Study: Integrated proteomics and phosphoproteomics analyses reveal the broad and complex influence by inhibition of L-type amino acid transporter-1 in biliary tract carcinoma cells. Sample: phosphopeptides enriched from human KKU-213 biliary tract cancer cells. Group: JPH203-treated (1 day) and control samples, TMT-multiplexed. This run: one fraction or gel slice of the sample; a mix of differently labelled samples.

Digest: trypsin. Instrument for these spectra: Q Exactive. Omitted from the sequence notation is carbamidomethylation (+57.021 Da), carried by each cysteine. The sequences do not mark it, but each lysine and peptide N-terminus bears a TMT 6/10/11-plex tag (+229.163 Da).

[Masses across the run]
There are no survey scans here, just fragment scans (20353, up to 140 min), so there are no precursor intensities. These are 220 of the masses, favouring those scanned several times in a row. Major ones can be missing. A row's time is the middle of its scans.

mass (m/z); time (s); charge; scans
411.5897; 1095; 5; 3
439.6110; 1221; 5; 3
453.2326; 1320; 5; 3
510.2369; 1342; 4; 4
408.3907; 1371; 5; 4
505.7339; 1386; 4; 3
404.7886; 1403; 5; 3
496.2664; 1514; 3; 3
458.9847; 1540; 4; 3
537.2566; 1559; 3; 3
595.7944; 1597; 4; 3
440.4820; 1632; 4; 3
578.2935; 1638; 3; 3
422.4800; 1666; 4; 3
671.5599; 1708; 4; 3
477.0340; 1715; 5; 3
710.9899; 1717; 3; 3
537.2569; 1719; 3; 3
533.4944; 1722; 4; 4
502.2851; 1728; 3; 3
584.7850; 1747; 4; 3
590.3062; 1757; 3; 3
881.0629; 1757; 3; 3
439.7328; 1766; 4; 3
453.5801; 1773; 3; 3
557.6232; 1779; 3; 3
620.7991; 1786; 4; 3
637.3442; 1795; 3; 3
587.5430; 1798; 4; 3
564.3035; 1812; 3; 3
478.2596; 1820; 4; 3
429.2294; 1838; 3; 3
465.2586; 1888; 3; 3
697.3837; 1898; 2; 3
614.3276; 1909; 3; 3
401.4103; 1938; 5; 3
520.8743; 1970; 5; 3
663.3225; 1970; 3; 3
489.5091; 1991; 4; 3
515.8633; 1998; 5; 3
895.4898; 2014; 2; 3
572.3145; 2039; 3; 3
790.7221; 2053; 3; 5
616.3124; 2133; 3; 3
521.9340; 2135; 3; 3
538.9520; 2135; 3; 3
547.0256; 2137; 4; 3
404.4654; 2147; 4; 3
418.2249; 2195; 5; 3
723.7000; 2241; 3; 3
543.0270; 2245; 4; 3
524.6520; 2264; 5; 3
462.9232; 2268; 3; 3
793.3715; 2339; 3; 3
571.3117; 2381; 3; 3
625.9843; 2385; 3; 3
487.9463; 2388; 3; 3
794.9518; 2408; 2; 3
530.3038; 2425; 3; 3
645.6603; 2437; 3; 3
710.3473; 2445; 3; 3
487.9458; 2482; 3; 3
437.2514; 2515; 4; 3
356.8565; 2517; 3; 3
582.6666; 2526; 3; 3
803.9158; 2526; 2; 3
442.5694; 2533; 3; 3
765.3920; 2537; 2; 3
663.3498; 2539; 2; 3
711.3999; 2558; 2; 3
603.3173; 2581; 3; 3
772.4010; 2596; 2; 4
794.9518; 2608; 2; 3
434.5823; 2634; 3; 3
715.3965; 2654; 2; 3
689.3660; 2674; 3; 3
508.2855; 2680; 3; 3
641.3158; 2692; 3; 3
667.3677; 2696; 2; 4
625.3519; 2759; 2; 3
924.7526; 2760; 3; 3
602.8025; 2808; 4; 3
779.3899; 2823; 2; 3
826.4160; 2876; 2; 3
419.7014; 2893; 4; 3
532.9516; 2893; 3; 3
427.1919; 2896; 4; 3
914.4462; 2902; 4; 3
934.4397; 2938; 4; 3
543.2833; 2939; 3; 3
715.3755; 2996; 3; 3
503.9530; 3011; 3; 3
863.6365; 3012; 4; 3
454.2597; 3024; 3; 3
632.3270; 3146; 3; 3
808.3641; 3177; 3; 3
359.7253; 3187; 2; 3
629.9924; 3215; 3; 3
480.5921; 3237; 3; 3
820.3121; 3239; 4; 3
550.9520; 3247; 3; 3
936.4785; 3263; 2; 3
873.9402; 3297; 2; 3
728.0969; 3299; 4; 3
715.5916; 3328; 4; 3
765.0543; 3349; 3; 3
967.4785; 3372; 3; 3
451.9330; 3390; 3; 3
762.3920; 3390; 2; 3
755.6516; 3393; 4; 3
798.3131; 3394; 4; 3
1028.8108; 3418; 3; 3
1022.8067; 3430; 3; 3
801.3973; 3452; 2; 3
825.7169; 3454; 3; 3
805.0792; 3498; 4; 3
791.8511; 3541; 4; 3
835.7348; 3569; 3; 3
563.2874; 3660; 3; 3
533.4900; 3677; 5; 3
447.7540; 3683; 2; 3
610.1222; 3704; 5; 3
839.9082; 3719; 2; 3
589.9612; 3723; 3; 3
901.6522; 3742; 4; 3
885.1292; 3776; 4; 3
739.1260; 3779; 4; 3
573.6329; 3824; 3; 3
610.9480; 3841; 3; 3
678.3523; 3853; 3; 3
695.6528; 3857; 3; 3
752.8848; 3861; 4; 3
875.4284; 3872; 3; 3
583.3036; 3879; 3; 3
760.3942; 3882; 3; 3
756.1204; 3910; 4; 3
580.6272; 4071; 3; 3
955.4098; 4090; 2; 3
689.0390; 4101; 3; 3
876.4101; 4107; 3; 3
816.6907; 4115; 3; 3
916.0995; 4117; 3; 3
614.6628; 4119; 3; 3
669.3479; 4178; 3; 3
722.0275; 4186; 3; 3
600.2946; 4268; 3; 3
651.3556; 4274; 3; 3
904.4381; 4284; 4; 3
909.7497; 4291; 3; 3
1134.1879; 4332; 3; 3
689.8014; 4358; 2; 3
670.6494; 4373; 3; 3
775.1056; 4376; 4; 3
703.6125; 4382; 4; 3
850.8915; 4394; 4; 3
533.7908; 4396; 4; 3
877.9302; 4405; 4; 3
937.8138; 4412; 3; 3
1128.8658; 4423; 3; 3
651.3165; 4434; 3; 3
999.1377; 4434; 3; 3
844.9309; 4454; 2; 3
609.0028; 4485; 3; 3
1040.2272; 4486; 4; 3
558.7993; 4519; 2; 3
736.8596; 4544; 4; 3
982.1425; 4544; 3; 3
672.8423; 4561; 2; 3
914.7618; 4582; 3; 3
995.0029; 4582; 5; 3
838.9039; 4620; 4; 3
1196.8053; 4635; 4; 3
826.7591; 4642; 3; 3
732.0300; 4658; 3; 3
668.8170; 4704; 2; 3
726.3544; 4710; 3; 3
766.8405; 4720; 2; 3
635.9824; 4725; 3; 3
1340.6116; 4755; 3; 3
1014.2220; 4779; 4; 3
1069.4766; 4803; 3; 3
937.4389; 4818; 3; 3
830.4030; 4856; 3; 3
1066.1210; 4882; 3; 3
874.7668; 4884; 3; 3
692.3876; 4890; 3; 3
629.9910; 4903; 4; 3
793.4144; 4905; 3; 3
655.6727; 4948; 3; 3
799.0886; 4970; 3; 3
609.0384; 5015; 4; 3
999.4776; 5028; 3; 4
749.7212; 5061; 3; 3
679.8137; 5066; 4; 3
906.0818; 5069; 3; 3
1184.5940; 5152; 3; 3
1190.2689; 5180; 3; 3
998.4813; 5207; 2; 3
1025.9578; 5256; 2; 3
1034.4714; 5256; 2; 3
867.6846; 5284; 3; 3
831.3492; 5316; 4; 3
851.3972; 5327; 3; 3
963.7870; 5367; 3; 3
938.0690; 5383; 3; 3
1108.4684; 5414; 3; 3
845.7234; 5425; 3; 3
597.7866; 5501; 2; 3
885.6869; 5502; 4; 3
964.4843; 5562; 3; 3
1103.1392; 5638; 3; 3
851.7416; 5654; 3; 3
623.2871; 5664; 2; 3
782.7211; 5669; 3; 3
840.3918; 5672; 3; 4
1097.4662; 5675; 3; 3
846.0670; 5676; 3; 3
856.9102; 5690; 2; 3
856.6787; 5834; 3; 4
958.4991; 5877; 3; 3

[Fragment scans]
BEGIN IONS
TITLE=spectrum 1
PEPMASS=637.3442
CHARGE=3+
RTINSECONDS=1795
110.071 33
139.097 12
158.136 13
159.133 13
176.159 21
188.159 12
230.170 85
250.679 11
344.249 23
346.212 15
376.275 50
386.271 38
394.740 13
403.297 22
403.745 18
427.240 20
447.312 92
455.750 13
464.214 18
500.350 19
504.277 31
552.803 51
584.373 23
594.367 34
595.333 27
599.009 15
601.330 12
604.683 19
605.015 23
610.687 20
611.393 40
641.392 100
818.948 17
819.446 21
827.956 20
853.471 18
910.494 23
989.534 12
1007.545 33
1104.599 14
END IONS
Peak labels:
376.275,y1
447.312,y2
584.373,y3
641.392,y4
853.471,y6
427.240,y6++
910.494,y7
455.750,y7++
1007.545,y8
504.277,y8++
1104.599,y9
552.803,y9++
601.330,y10++
386.271,b1
989.534,y8-H2O
611.393,b3-H3PO4
604.683,parent-H3PO4+++
464.214,int(PPGPD)
110.071,imm H
230.170,intact tag
605.015,parent-H3PO4+++ iso1
ID: RRS(+79.97)PPPGPDGHAK
Confidence: 99%
Alternative assignments: n/a
From: tRNA (guanine-N(7)-)-methyltransferase non-catalytic subunit WDR4 (WDR4, P57081)

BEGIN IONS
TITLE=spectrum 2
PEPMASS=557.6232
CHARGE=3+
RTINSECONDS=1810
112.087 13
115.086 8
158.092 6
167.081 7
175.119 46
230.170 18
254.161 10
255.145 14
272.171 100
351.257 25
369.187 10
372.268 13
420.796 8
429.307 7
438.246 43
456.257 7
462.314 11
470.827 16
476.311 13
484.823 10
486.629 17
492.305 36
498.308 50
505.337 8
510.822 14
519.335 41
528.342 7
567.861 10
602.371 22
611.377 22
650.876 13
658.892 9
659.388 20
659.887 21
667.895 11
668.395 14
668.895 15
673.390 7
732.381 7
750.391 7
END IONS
Peak labels:
175.119,y1
272.171,y2
372.268,b2++
420.796,b3++
484.823,b4++
158.092,y1-NH3
254.161,y2-H2O
255.145,y2-NH3
438.246,y4-H3PO4
476.311,b4-NH3++
519.335,b5-H3PO4++
567.861,b6-H3PO4++
112.087,imm R-NH3
230.170,intact tag
ID: KRPQS(+79.97)PS(+79.97)PR
Confidence: 99%
Alternative assignments: n/a
From: Protein SCAF11 (SCAF11, Q99590)

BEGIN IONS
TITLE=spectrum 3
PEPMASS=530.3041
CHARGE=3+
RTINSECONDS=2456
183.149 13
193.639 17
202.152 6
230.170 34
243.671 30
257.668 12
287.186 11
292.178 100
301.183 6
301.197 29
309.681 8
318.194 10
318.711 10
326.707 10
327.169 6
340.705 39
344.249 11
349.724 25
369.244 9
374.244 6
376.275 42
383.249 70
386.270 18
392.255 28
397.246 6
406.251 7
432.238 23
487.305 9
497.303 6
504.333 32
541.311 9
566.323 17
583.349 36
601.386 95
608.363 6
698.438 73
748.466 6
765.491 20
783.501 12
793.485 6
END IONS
Peak labels:
376.275,y1
504.333,y2
601.386,y3
301.197,y3++
698.438,y4
349.724,y4++
386.270,b1
193.639,b1++
257.668,b2++
487.305,y2-NH3
497.303,b2-NH3
583.349,b3-H3PO4
292.178,b3-H3PO4++
340.705,b4-H3PO4++
793.485,b5-H3PO4
397.246,b5-H3PO4++
230.170,intact tag
ID: RQS(+79.97)PLPPQK
Confidence: 99%
Alternative assignments: n/a
From: Protein SET (SET, Q01105)

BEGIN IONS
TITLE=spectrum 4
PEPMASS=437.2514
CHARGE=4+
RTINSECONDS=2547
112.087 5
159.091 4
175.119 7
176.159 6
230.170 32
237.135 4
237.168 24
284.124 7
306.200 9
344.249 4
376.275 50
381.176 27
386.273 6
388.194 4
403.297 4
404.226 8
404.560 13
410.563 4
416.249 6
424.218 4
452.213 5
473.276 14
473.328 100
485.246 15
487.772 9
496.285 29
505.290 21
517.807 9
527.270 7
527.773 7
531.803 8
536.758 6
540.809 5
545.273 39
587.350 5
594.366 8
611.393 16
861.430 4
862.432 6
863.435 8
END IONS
Peak labels:
376.275,y1
473.328,y2
237.168,y2++
386.273,b1
545.273,b7++
611.393,b3-H3PO4
306.200,b3-H3PO4++
496.285,b7-H3PO4++
536.758,b7-NH3++
531.803,b8-H3PO4++
284.124,int(PAD)
381.176,int(PPAD)
452.213,int(PPADA)
112.087,imm R-NH3
230.170,intact tag
ID: RRS(+79.97)PPADAIPK
Confidence: 99%
Alternative assignments: n/a
From: Isoform 2 of Regulator of chromosome condensation (RCC1, P18754-2) (or a close relative)

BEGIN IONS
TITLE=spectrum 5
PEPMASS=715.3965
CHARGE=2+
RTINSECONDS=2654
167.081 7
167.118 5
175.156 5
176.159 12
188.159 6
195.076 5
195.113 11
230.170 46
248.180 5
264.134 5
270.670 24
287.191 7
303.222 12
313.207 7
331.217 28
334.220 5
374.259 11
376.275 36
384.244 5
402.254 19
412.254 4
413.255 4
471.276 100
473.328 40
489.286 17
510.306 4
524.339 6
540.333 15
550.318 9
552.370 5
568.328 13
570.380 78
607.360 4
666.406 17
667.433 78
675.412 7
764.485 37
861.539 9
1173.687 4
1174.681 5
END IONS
Peak labels:
376.275,y1
473.328,y2
570.380,y3
667.433,y4
334.220,y4++
764.485,y5
861.539,y6
331.217,b1
402.254,b2
552.370,y3-H2O
384.244,b2-H2O
471.276,b3-H3PO4
568.328,b4-H3PO4
303.222,a1
374.259,a2
666.406,parent-H3PO4++
167.118,int(PP-CO)
195.113,int(PP)
230.170,intact tag
ID: TAS(+79.97)PPPPPK
Confidence: 99%
Alternative assignments: n/a
From: Serine/arginine repetitive matrix protein 1 (SRRM1, Q8IYB3)

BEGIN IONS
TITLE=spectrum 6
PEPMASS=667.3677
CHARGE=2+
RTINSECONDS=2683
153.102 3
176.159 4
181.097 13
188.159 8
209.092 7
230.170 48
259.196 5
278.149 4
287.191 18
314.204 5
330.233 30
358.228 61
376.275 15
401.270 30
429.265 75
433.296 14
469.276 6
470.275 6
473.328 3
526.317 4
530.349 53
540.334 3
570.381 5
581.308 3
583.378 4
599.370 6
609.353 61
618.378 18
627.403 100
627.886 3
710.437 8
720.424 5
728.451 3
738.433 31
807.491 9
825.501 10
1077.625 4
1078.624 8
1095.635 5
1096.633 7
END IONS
Peak labels:
376.275,y1
433.296,y2
530.349,y3
627.403,y4
314.204,y4++
287.191,b1
358.228,b2
429.265,b3
526.317,b4
710.437,y5-H3PO4
807.491,y6-H3PO4
609.353,b5-H3PO4
259.196,a1
330.233,a2
401.270,a3
618.378,parent-H3PO4++
230.170,intact tag
ID: GAAPT(+79.97)PPGK
Confidence: 99%
Alternative assignments: n/a
From: Treacle protein (TCOF1, Q13428)

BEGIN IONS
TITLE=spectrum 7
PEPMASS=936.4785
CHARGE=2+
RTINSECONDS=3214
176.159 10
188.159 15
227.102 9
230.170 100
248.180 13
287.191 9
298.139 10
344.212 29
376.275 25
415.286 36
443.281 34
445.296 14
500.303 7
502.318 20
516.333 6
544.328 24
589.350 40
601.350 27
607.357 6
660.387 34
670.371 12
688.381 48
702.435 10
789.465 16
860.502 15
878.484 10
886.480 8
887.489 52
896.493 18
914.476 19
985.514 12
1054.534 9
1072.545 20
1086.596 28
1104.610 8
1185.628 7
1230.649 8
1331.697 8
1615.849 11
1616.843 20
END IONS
Peak labels:
376.275,y1
287.191,b1
344.212,b2
443.281,b3
544.328,b4
601.350,b5
688.381,b6
914.476,b8
985.514,b9
1072.545,b10
1185.628,b11
445.296,y2-H3PO4
502.318,y3-H3PO4
589.350,y4-H3PO4
702.435,y5-H3PO4
789.465,y6-H3PO4
860.502,y7-H3PO4
1086.596,y9-H3PO4
1230.649,y11-H3PO4
1331.697,y12-H3PO4
670.371,b6-H2O
1054.534,b10-H2O
415.286,a3
516.333,a4
660.387,a6
886.480,a8
887.489,parent-H3PO4++
227.102,int(PE)
298.139,int(PEA)
230.170,intact tag
ID: GGVTGSPEASISGS(+79.97)K
Confidence: 98%
Alternative assignments: n/a
From: Neuroblast differentiation-associated protein AHNAK (AHNAK, Q09666)

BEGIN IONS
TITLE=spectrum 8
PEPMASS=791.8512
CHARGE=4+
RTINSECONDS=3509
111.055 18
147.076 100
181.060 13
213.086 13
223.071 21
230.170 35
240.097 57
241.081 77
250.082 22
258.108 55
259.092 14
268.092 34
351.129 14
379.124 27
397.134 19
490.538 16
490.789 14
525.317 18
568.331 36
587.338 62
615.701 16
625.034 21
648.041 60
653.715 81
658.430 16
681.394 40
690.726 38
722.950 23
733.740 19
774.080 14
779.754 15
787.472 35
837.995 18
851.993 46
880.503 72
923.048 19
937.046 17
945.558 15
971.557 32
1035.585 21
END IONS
Peak labels:
147.076,y1
658.430,b5++
722.950,b6++
787.472,b7++
525.317,b7+++
851.993,b8++
568.331,b8+++
880.503,b9++
587.338,b9+++
937.046,b10++
625.034,b10+++
258.108,y2-H2O
259.092,y2-NH3
971.557,b11-H3PO4++
1035.585,b12-H3PO4++
230.170,intact tag
ID: KLEKEEEEGIS(+79.97)QES(+79.97)S(+79.97)EEEQ
Confidence: 98%
Alternative assignments: n/a
From: High mobility group protein HMG-I/HMG-Y (HMGA1, P17096)

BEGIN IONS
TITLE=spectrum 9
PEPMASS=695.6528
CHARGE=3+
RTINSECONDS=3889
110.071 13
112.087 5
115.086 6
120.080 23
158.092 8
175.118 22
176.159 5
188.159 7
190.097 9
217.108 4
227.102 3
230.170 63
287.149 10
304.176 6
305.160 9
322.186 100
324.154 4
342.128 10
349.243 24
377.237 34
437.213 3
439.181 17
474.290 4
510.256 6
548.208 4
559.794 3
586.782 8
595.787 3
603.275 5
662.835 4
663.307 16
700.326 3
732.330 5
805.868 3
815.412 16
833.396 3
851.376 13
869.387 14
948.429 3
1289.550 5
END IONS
Peak labels:
175.118,y1
322.186,y2
437.213,y3
663.307,y5
377.237,b1
474.290,b2
815.412,b5
559.794,b7++
158.092,y1-NH3
304.176,y2-H2O
305.160,y2-NH3
732.330,y6-H3PO4
869.387,y7-H3PO4
586.782,y9-H3PO4++
805.868,y13-H3PO4++
662.835,b9-H3PO4++
833.396,b12-H3PO4++
349.243,a1
227.102,int(PE)
324.154,int(PPE)
342.128,int(PED)
439.181,int(PPED)
110.071,imm H
112.087,imm R-NH3
120.080,imm F
230.170,intact tag
ID: FPPEDFRHS(+79.97)PEDFR
Confidence: 99%
Alternative assignments: n/a
From: RNA-binding protein 12B (RBM12B, Q8IXT5)

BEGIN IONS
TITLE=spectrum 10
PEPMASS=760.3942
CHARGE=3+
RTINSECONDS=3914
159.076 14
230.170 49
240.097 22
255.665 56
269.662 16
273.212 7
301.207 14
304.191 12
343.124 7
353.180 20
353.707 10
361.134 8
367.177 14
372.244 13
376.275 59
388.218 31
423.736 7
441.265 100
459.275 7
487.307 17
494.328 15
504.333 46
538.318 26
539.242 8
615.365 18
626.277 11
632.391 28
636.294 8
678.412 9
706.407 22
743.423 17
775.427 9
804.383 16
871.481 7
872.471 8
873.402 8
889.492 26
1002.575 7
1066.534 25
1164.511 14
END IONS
Peak labels:
376.275,y1
504.333,y2
632.391,y3
889.492,y5
1002.575,y6
301.207,b1
372.244,b2
539.242,b3
636.294,b4
804.383,b6
1164.511,b10
487.307,y2-NH3
615.365,y3-NH3
743.423,y4-NH3
871.481,y5-H2O
872.471,y5-NH3
441.265,b3-H3PO4
538.318,b4-H3PO4
706.407,b6-H3PO4
873.402,b7-H2O
1066.534,b10-H3PO4
273.212,a1
159.076,int(AS)
353.180,int(PPAS)
361.134,int(SASD)
230.170,intact tag
ID: AAS(+79.97)PPASASDLIEQQQK
Confidence: 99%
Alternative assignments: n/a
From: Striatin-interacting protein 1 (STRIP1, Q5VSL9)

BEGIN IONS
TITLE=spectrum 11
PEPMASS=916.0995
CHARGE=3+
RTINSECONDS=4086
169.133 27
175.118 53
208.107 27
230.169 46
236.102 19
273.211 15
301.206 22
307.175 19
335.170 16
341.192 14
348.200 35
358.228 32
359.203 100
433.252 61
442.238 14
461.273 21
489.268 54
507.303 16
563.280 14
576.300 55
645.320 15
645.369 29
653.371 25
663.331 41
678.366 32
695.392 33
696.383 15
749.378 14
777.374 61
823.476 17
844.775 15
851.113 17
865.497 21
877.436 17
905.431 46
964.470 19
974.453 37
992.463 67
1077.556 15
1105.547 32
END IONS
Peak labels:
175.118,y1
359.203,y3
301.206,b1
358.228,b2
489.268,b3
576.300,b4
663.331,b5
777.374,b6
905.431,b7
992.463,b8
1105.547,b9
341.192,y3-H2O
442.238,y4-H3PO4
695.392,y6-H3PO4
348.200,y6-H3PO4++
865.497,y8-H3PO4
433.252,y8-H3PO4++
645.369,y12-H3PO4++
645.320,b5-H2O
974.453,b8-H2O
273.211,a1
461.273,a3
749.378,a6
877.436,a7
964.470,a8
1077.556,a9
230.169,intact tag
ID: AGMSSNQSISS(+79.97)PVLDAVPRT(+79.97)PSR
Confidence: 75%
Alternative assignments: AGMSSNQSIS(+79.97)SPVLDAVPRT(+79.97)PSR, 20%
Positional isomers that this scan does not fully resolve.
From: Serine/arginine repetitive matrix protein 2 (SRRM2, Q9UQ35)

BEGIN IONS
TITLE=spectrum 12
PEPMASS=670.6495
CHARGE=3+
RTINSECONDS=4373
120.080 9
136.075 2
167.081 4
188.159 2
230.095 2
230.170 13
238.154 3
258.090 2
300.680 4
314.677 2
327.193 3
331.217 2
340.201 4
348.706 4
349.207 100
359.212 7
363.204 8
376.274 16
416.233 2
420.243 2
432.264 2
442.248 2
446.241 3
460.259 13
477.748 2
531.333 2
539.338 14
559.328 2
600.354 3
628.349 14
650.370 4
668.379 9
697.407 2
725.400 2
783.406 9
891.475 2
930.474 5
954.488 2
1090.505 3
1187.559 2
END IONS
Peak labels:
376.274,y1
539.338,y2
668.379,y3
783.406,y4
930.474,y5
1090.505,y6
1187.559,y7
359.212,b1
460.259,b2
559.328,b3
650.370,y3-H2O
442.248,b2-H2O
628.349,b4-H3PO4
725.400,b5-H3PO4
331.217,a1
432.264,a2
531.333,a3
230.095,int(PC-CO)
258.090,int(PC)
120.080,imm F
136.075,imm Y
230.170,intact tag
ID: ETVS(+79.97)PPCFDEYK
Confidence: 99%
Alternative assignments: n/a
From: PR domain zinc finger protein 2 (PRDM2, Q13029)

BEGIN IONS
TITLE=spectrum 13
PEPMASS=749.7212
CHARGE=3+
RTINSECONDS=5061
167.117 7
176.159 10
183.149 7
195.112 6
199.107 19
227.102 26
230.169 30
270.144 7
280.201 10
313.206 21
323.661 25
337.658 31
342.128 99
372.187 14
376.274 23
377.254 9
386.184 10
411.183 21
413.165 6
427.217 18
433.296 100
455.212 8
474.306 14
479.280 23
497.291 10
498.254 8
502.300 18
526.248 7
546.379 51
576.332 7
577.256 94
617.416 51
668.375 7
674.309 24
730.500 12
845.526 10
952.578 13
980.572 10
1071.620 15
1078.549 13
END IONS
Peak labels:
376.274,y1
433.296,y2
546.379,y3
617.416,y4
730.500,y5
845.526,y6
1071.620,y8
411.183,b1
577.256,b3-H3PO4
674.309,b4-H3PO4
1078.549,b8-H3PO4
167.117,int(PP-CO)
195.112,int(PP)
199.107,int(PE-CO)
227.102,int(PE)
342.128,int(PED)
455.212,int(IPED)
502.300,int(PPPPI)
526.248,int(PEDIA)
230.169,intact tag
ID: T(+79.97)PS(+79.97)PPPPIPEDIALGK
Confidence: 99%
Alternative assignments: n/a
From: Zinc finger CCCH domain-containing protein 13 (ZC3H13, Q5T200)

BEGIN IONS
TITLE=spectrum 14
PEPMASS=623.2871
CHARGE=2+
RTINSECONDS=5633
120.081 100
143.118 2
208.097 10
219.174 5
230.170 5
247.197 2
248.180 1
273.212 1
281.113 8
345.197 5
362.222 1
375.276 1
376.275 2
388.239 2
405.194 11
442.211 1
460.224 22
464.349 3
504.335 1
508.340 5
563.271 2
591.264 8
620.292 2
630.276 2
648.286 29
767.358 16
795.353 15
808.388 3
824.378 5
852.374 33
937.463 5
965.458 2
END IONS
Peak labels:
281.113,y2
345.197,b1
460.224,b2
591.264,b3
648.286,b4
795.353,b5
852.374,b6
965.458,b7
442.211,b2-H2O
630.276,b4-H2O
563.271,a3
620.292,a4
767.358,a5
824.378,a6
937.463,a7
120.081,imm F
230.170,intact tag
ID: DDMGFGLFD
Confidence: 99%
Alternative assignments: n/a
From: Large ribosomal subunit protein P2 (RPLP2, P05387) (or a close relative)

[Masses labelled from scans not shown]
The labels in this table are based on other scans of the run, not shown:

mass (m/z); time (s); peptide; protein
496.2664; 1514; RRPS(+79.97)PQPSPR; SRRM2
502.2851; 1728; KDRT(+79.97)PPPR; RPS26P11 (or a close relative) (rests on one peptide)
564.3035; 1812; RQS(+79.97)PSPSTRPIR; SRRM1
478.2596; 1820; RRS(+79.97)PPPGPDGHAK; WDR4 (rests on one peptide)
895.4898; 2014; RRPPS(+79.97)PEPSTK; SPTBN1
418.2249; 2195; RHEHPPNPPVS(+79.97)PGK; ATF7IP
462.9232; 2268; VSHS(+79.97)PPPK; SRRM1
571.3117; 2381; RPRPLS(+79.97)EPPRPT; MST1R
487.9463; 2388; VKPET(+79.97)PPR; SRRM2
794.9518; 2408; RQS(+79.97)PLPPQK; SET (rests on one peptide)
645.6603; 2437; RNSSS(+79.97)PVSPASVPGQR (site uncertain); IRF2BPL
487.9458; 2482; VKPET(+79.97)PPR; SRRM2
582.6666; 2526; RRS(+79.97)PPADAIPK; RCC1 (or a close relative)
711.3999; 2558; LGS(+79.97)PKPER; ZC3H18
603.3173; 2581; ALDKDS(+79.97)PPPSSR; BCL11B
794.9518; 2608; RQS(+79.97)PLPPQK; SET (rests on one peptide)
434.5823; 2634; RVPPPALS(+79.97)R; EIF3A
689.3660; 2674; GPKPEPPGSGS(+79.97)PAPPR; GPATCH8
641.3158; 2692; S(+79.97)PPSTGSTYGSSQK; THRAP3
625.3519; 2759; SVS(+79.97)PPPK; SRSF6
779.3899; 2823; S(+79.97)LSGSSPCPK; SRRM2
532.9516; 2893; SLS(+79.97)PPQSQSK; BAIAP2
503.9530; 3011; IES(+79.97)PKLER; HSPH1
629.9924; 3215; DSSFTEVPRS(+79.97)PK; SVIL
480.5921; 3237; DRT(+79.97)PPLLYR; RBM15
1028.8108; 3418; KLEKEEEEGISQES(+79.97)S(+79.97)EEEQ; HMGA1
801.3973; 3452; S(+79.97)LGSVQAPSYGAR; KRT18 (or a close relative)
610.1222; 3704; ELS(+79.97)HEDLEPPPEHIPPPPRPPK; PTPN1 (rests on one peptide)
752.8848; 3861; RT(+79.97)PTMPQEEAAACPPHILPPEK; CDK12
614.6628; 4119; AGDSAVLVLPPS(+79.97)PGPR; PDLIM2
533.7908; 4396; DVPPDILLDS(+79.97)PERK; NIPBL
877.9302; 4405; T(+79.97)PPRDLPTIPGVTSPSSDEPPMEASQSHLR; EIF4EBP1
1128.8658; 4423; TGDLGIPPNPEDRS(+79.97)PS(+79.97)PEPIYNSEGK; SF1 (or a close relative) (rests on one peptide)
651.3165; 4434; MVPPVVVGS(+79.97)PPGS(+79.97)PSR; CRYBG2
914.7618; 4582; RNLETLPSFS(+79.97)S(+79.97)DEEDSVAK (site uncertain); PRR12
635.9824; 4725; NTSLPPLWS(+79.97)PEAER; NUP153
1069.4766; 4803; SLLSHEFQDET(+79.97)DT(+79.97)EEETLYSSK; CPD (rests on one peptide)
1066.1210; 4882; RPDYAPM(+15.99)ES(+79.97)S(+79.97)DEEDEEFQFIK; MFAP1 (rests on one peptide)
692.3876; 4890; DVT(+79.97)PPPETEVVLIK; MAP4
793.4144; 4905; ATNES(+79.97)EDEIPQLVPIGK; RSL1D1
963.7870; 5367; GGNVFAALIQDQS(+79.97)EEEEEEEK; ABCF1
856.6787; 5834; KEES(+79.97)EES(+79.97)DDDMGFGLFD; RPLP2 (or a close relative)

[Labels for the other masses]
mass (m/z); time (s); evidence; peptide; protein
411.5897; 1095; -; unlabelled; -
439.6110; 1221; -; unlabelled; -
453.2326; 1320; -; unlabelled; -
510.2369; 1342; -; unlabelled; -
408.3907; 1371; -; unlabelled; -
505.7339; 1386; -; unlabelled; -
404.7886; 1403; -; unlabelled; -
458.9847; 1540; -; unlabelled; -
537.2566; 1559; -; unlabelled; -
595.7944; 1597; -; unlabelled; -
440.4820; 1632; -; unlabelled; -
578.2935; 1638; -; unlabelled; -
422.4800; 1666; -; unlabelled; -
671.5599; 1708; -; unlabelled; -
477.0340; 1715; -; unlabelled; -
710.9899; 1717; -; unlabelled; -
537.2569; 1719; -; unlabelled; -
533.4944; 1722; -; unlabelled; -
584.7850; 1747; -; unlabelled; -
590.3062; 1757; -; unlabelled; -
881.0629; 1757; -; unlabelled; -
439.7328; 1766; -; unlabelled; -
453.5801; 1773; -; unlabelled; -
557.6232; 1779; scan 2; KRPQS(+79.97)PS(+79.97)PR; SCAF11
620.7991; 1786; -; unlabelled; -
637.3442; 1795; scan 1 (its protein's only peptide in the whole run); RRS(+79.97)PPPGPDGHAK; WDR4 (rests on one peptide)
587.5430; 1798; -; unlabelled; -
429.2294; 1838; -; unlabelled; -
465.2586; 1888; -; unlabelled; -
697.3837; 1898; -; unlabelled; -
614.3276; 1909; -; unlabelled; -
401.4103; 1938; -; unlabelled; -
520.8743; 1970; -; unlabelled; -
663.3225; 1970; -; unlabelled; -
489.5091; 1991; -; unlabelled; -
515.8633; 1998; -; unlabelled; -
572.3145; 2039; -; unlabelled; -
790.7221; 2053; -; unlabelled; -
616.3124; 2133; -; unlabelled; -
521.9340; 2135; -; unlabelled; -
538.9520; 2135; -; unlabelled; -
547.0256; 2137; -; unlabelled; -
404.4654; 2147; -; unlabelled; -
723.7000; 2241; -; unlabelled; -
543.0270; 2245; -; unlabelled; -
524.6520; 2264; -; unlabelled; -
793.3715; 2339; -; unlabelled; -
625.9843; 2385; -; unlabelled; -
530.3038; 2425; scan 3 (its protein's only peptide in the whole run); RQS(+79.97)PLPPQK; SET (rests on one peptide)
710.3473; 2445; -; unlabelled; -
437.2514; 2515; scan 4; RRS(+79.97)PPADAIPK; RCC1 (or a close relative)
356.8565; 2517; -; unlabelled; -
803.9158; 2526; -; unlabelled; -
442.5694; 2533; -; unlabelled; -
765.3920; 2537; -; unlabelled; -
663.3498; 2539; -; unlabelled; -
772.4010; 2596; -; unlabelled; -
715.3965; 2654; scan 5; TAS(+79.97)PPPPPK; SRRM1
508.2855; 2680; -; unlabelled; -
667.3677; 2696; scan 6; GAAPT(+79.97)PPGK; TCOF1
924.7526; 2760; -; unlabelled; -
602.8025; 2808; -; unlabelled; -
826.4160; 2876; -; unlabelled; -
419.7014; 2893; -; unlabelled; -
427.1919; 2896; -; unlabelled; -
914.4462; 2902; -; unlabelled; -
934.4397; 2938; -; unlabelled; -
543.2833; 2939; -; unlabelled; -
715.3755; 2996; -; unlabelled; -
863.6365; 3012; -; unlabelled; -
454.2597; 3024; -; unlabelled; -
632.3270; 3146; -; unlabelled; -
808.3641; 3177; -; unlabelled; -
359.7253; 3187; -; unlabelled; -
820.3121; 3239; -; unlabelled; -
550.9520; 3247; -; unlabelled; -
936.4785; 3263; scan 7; GGVTGSPEASISGS(+79.97)K; AHNAK
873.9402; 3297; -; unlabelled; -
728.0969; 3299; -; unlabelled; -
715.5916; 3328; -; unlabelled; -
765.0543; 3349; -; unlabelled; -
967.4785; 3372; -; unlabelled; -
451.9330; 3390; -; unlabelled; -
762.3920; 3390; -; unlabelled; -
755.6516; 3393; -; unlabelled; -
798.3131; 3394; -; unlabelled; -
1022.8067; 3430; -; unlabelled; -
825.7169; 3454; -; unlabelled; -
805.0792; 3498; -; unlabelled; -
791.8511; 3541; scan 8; KLEKEEEEGIS(+79.97)QES(+79.97)S(+79.97)EEEQ; HMGA1
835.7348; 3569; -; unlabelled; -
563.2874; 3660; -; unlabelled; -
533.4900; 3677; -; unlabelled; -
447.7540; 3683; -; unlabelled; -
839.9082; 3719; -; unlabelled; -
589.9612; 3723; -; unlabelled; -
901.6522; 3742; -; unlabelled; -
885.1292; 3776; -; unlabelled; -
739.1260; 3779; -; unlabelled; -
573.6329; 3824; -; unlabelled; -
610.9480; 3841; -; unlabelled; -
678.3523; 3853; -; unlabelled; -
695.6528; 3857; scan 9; FPPEDFRHS(+79.97)PEDFR; RBM12B
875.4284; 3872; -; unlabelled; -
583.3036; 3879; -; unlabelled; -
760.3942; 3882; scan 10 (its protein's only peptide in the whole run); AAS(+79.97)PPASASDLIEQQQK; STRIP1 (rests on one peptide)
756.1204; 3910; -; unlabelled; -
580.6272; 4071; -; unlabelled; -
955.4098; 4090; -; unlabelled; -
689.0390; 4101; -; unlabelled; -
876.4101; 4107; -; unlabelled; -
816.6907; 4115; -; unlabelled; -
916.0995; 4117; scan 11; AGMSSNQSISS(+79.97)PVLDAVPRT(+79.97)PSR (site uncertain); SRRM2
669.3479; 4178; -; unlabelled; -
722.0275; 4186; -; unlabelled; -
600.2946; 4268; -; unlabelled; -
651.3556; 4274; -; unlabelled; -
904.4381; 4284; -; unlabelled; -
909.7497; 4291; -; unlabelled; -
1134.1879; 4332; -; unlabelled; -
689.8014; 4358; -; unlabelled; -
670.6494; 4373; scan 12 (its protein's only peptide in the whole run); ETVS(+79.97)PPCFDEYK; PRDM2 (rests on one peptide)
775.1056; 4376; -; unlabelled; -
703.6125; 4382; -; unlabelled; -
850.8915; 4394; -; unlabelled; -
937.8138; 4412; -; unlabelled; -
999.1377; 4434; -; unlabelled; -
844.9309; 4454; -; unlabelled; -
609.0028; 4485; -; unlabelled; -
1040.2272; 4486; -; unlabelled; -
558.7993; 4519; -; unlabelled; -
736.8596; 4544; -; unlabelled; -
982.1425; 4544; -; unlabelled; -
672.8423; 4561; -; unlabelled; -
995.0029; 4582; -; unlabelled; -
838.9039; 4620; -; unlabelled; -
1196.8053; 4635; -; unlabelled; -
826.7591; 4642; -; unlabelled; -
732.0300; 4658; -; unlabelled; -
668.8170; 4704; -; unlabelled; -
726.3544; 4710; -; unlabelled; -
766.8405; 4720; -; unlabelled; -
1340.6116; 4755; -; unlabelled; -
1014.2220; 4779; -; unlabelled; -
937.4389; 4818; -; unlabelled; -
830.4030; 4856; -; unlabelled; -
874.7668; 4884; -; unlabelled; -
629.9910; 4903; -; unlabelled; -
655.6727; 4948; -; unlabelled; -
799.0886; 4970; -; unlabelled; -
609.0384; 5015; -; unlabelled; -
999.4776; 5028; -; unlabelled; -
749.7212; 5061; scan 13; T(+79.97)PS(+79.97)PPPPIPEDIALGK; ZC3H13
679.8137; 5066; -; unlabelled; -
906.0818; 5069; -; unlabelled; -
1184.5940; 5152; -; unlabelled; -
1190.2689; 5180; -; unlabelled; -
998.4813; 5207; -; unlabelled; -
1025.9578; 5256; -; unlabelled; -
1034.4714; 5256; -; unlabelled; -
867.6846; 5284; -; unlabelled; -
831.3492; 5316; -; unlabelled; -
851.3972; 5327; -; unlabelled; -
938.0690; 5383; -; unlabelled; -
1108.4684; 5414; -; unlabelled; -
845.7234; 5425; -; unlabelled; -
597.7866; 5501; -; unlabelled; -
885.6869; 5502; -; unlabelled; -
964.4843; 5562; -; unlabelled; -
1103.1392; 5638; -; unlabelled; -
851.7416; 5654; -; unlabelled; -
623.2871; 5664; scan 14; DDMGFGLFD; RPLP2 (or a close relative)
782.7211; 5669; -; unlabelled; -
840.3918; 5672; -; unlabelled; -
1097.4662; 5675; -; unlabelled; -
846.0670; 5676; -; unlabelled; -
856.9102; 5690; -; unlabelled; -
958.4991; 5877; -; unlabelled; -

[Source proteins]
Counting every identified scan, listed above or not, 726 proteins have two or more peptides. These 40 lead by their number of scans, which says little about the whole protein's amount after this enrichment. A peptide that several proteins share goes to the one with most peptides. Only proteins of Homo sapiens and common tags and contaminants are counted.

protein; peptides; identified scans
Serine/arginine repetitive matrix protein 2 (SRRM2, Q9UQ35); 58; 156
Serine/arginine repetitive matrix protein 1 (SRRM1, Q8IYB3); 26; 99
Neuroblast differentiation-associated protein AHNAK (AHNAK, Q09666); 25; 67
Plectin (PLEC, Q15149); 13; 57
Thyroid hormone receptor-associated protein 3 (THRAP3, Q9Y2W1); 12; 51
Bcl-2-associated transcription factor 1 (BCLAF1, Q9NYF8); 16; 47
Treacle protein (TCOF1, Q13428); 11; 46
Proliferation marker protein Ki-67 (MKI67, P46013); 27; 45
TP53-binding protein 1 (TP53BP1, Q12888); 19; 45
Reticulon-4 (RTN4, Q9NQC3); 6; 42
Prelamin-A/C (LMNA, P02545); 13; 41
Zinc finger CCCH domain-containing protein 13 (ZC3H13, Q5T200); 15; 36
Microtubule-associated protein 4 (MAP4, P27816); 7; 33
Cyclin-dependent kinase 12 (CDK12, Q9NYV4); 10; 31
Ataxin-2-like protein (ATXN2L, Q8WWM7); 4; 31
Histone H1.5 (H1-5, P16401); 3; 28
Activating transcription factor 7-interacting protein 1 (ATF7IP, Q6VMQ6); 9; 27
Ribosomal L1 domain-containing protein 1 (RSL1D1, O76021); 9; 27
Spectrin beta chain, non-erythrocytic 1 (SPTBN1, Q01082); 5; 27
High mobility group protein HMG-I/HMG-Y (HMGA1, P17096); 3; 27
Splicing factor, arginine/serine-rich 19 (SCAF1, Q9H7N4); 11; 25
Keratin, type I cytoskeletal 19 (KRT19, P08727); 11; 24
LIM domain only protein 7 (LMO7, Q8WWI1); 9; 24
Desmoplakin (DSP, P15924); 6; 24
La-related protein 1 (LARP1, Q6PKG0); 9; 22
Protein scribble homolog (SCRIB, Q14160); 10; 21
Cyclin-dependent kinase 11A (CDK11A, Q9UQ88) (or a close relative); 5; 21
La-related protein 4 (LARP4, Q71RC2); 3; 21
Serrate RNA effector molecule homolog (SRRT, Q9BXP5); 2; 20
Microtubule-associated protein 1B (MAP1B, P46821); 7; 19
DNA topoisomerase 2-beta (TOP2B, Q02880); 6; 19
RNA-binding protein 14 (RBM14, Q96PK6); 5; 19
Nucleophosmin (NPM1, P06748); 5; 19
Nipped-B-like protein (NIPBL, Q6KC79); 2; 19
Mediator of DNA damage checkpoint protein 1 (MDC1, Q14676); 9; 18
Eukaryotic translation initiation factor 5B (EIF5B, O60841); 8; 18
Bromodomain-containing protein 4 (BRD4, O60885); 4; 18
Isoform 4 of Plectin (PLEC, Q15149-4); 2; 18
Nuclear ubiquitous casein and cyclin-dependent kinase substrate 1 (NUCKS1, Q9H1E3); 8; 17
Pleckstrin homology-like domain family B member 2 (PHLDB2, Q86SQ0); 7; 17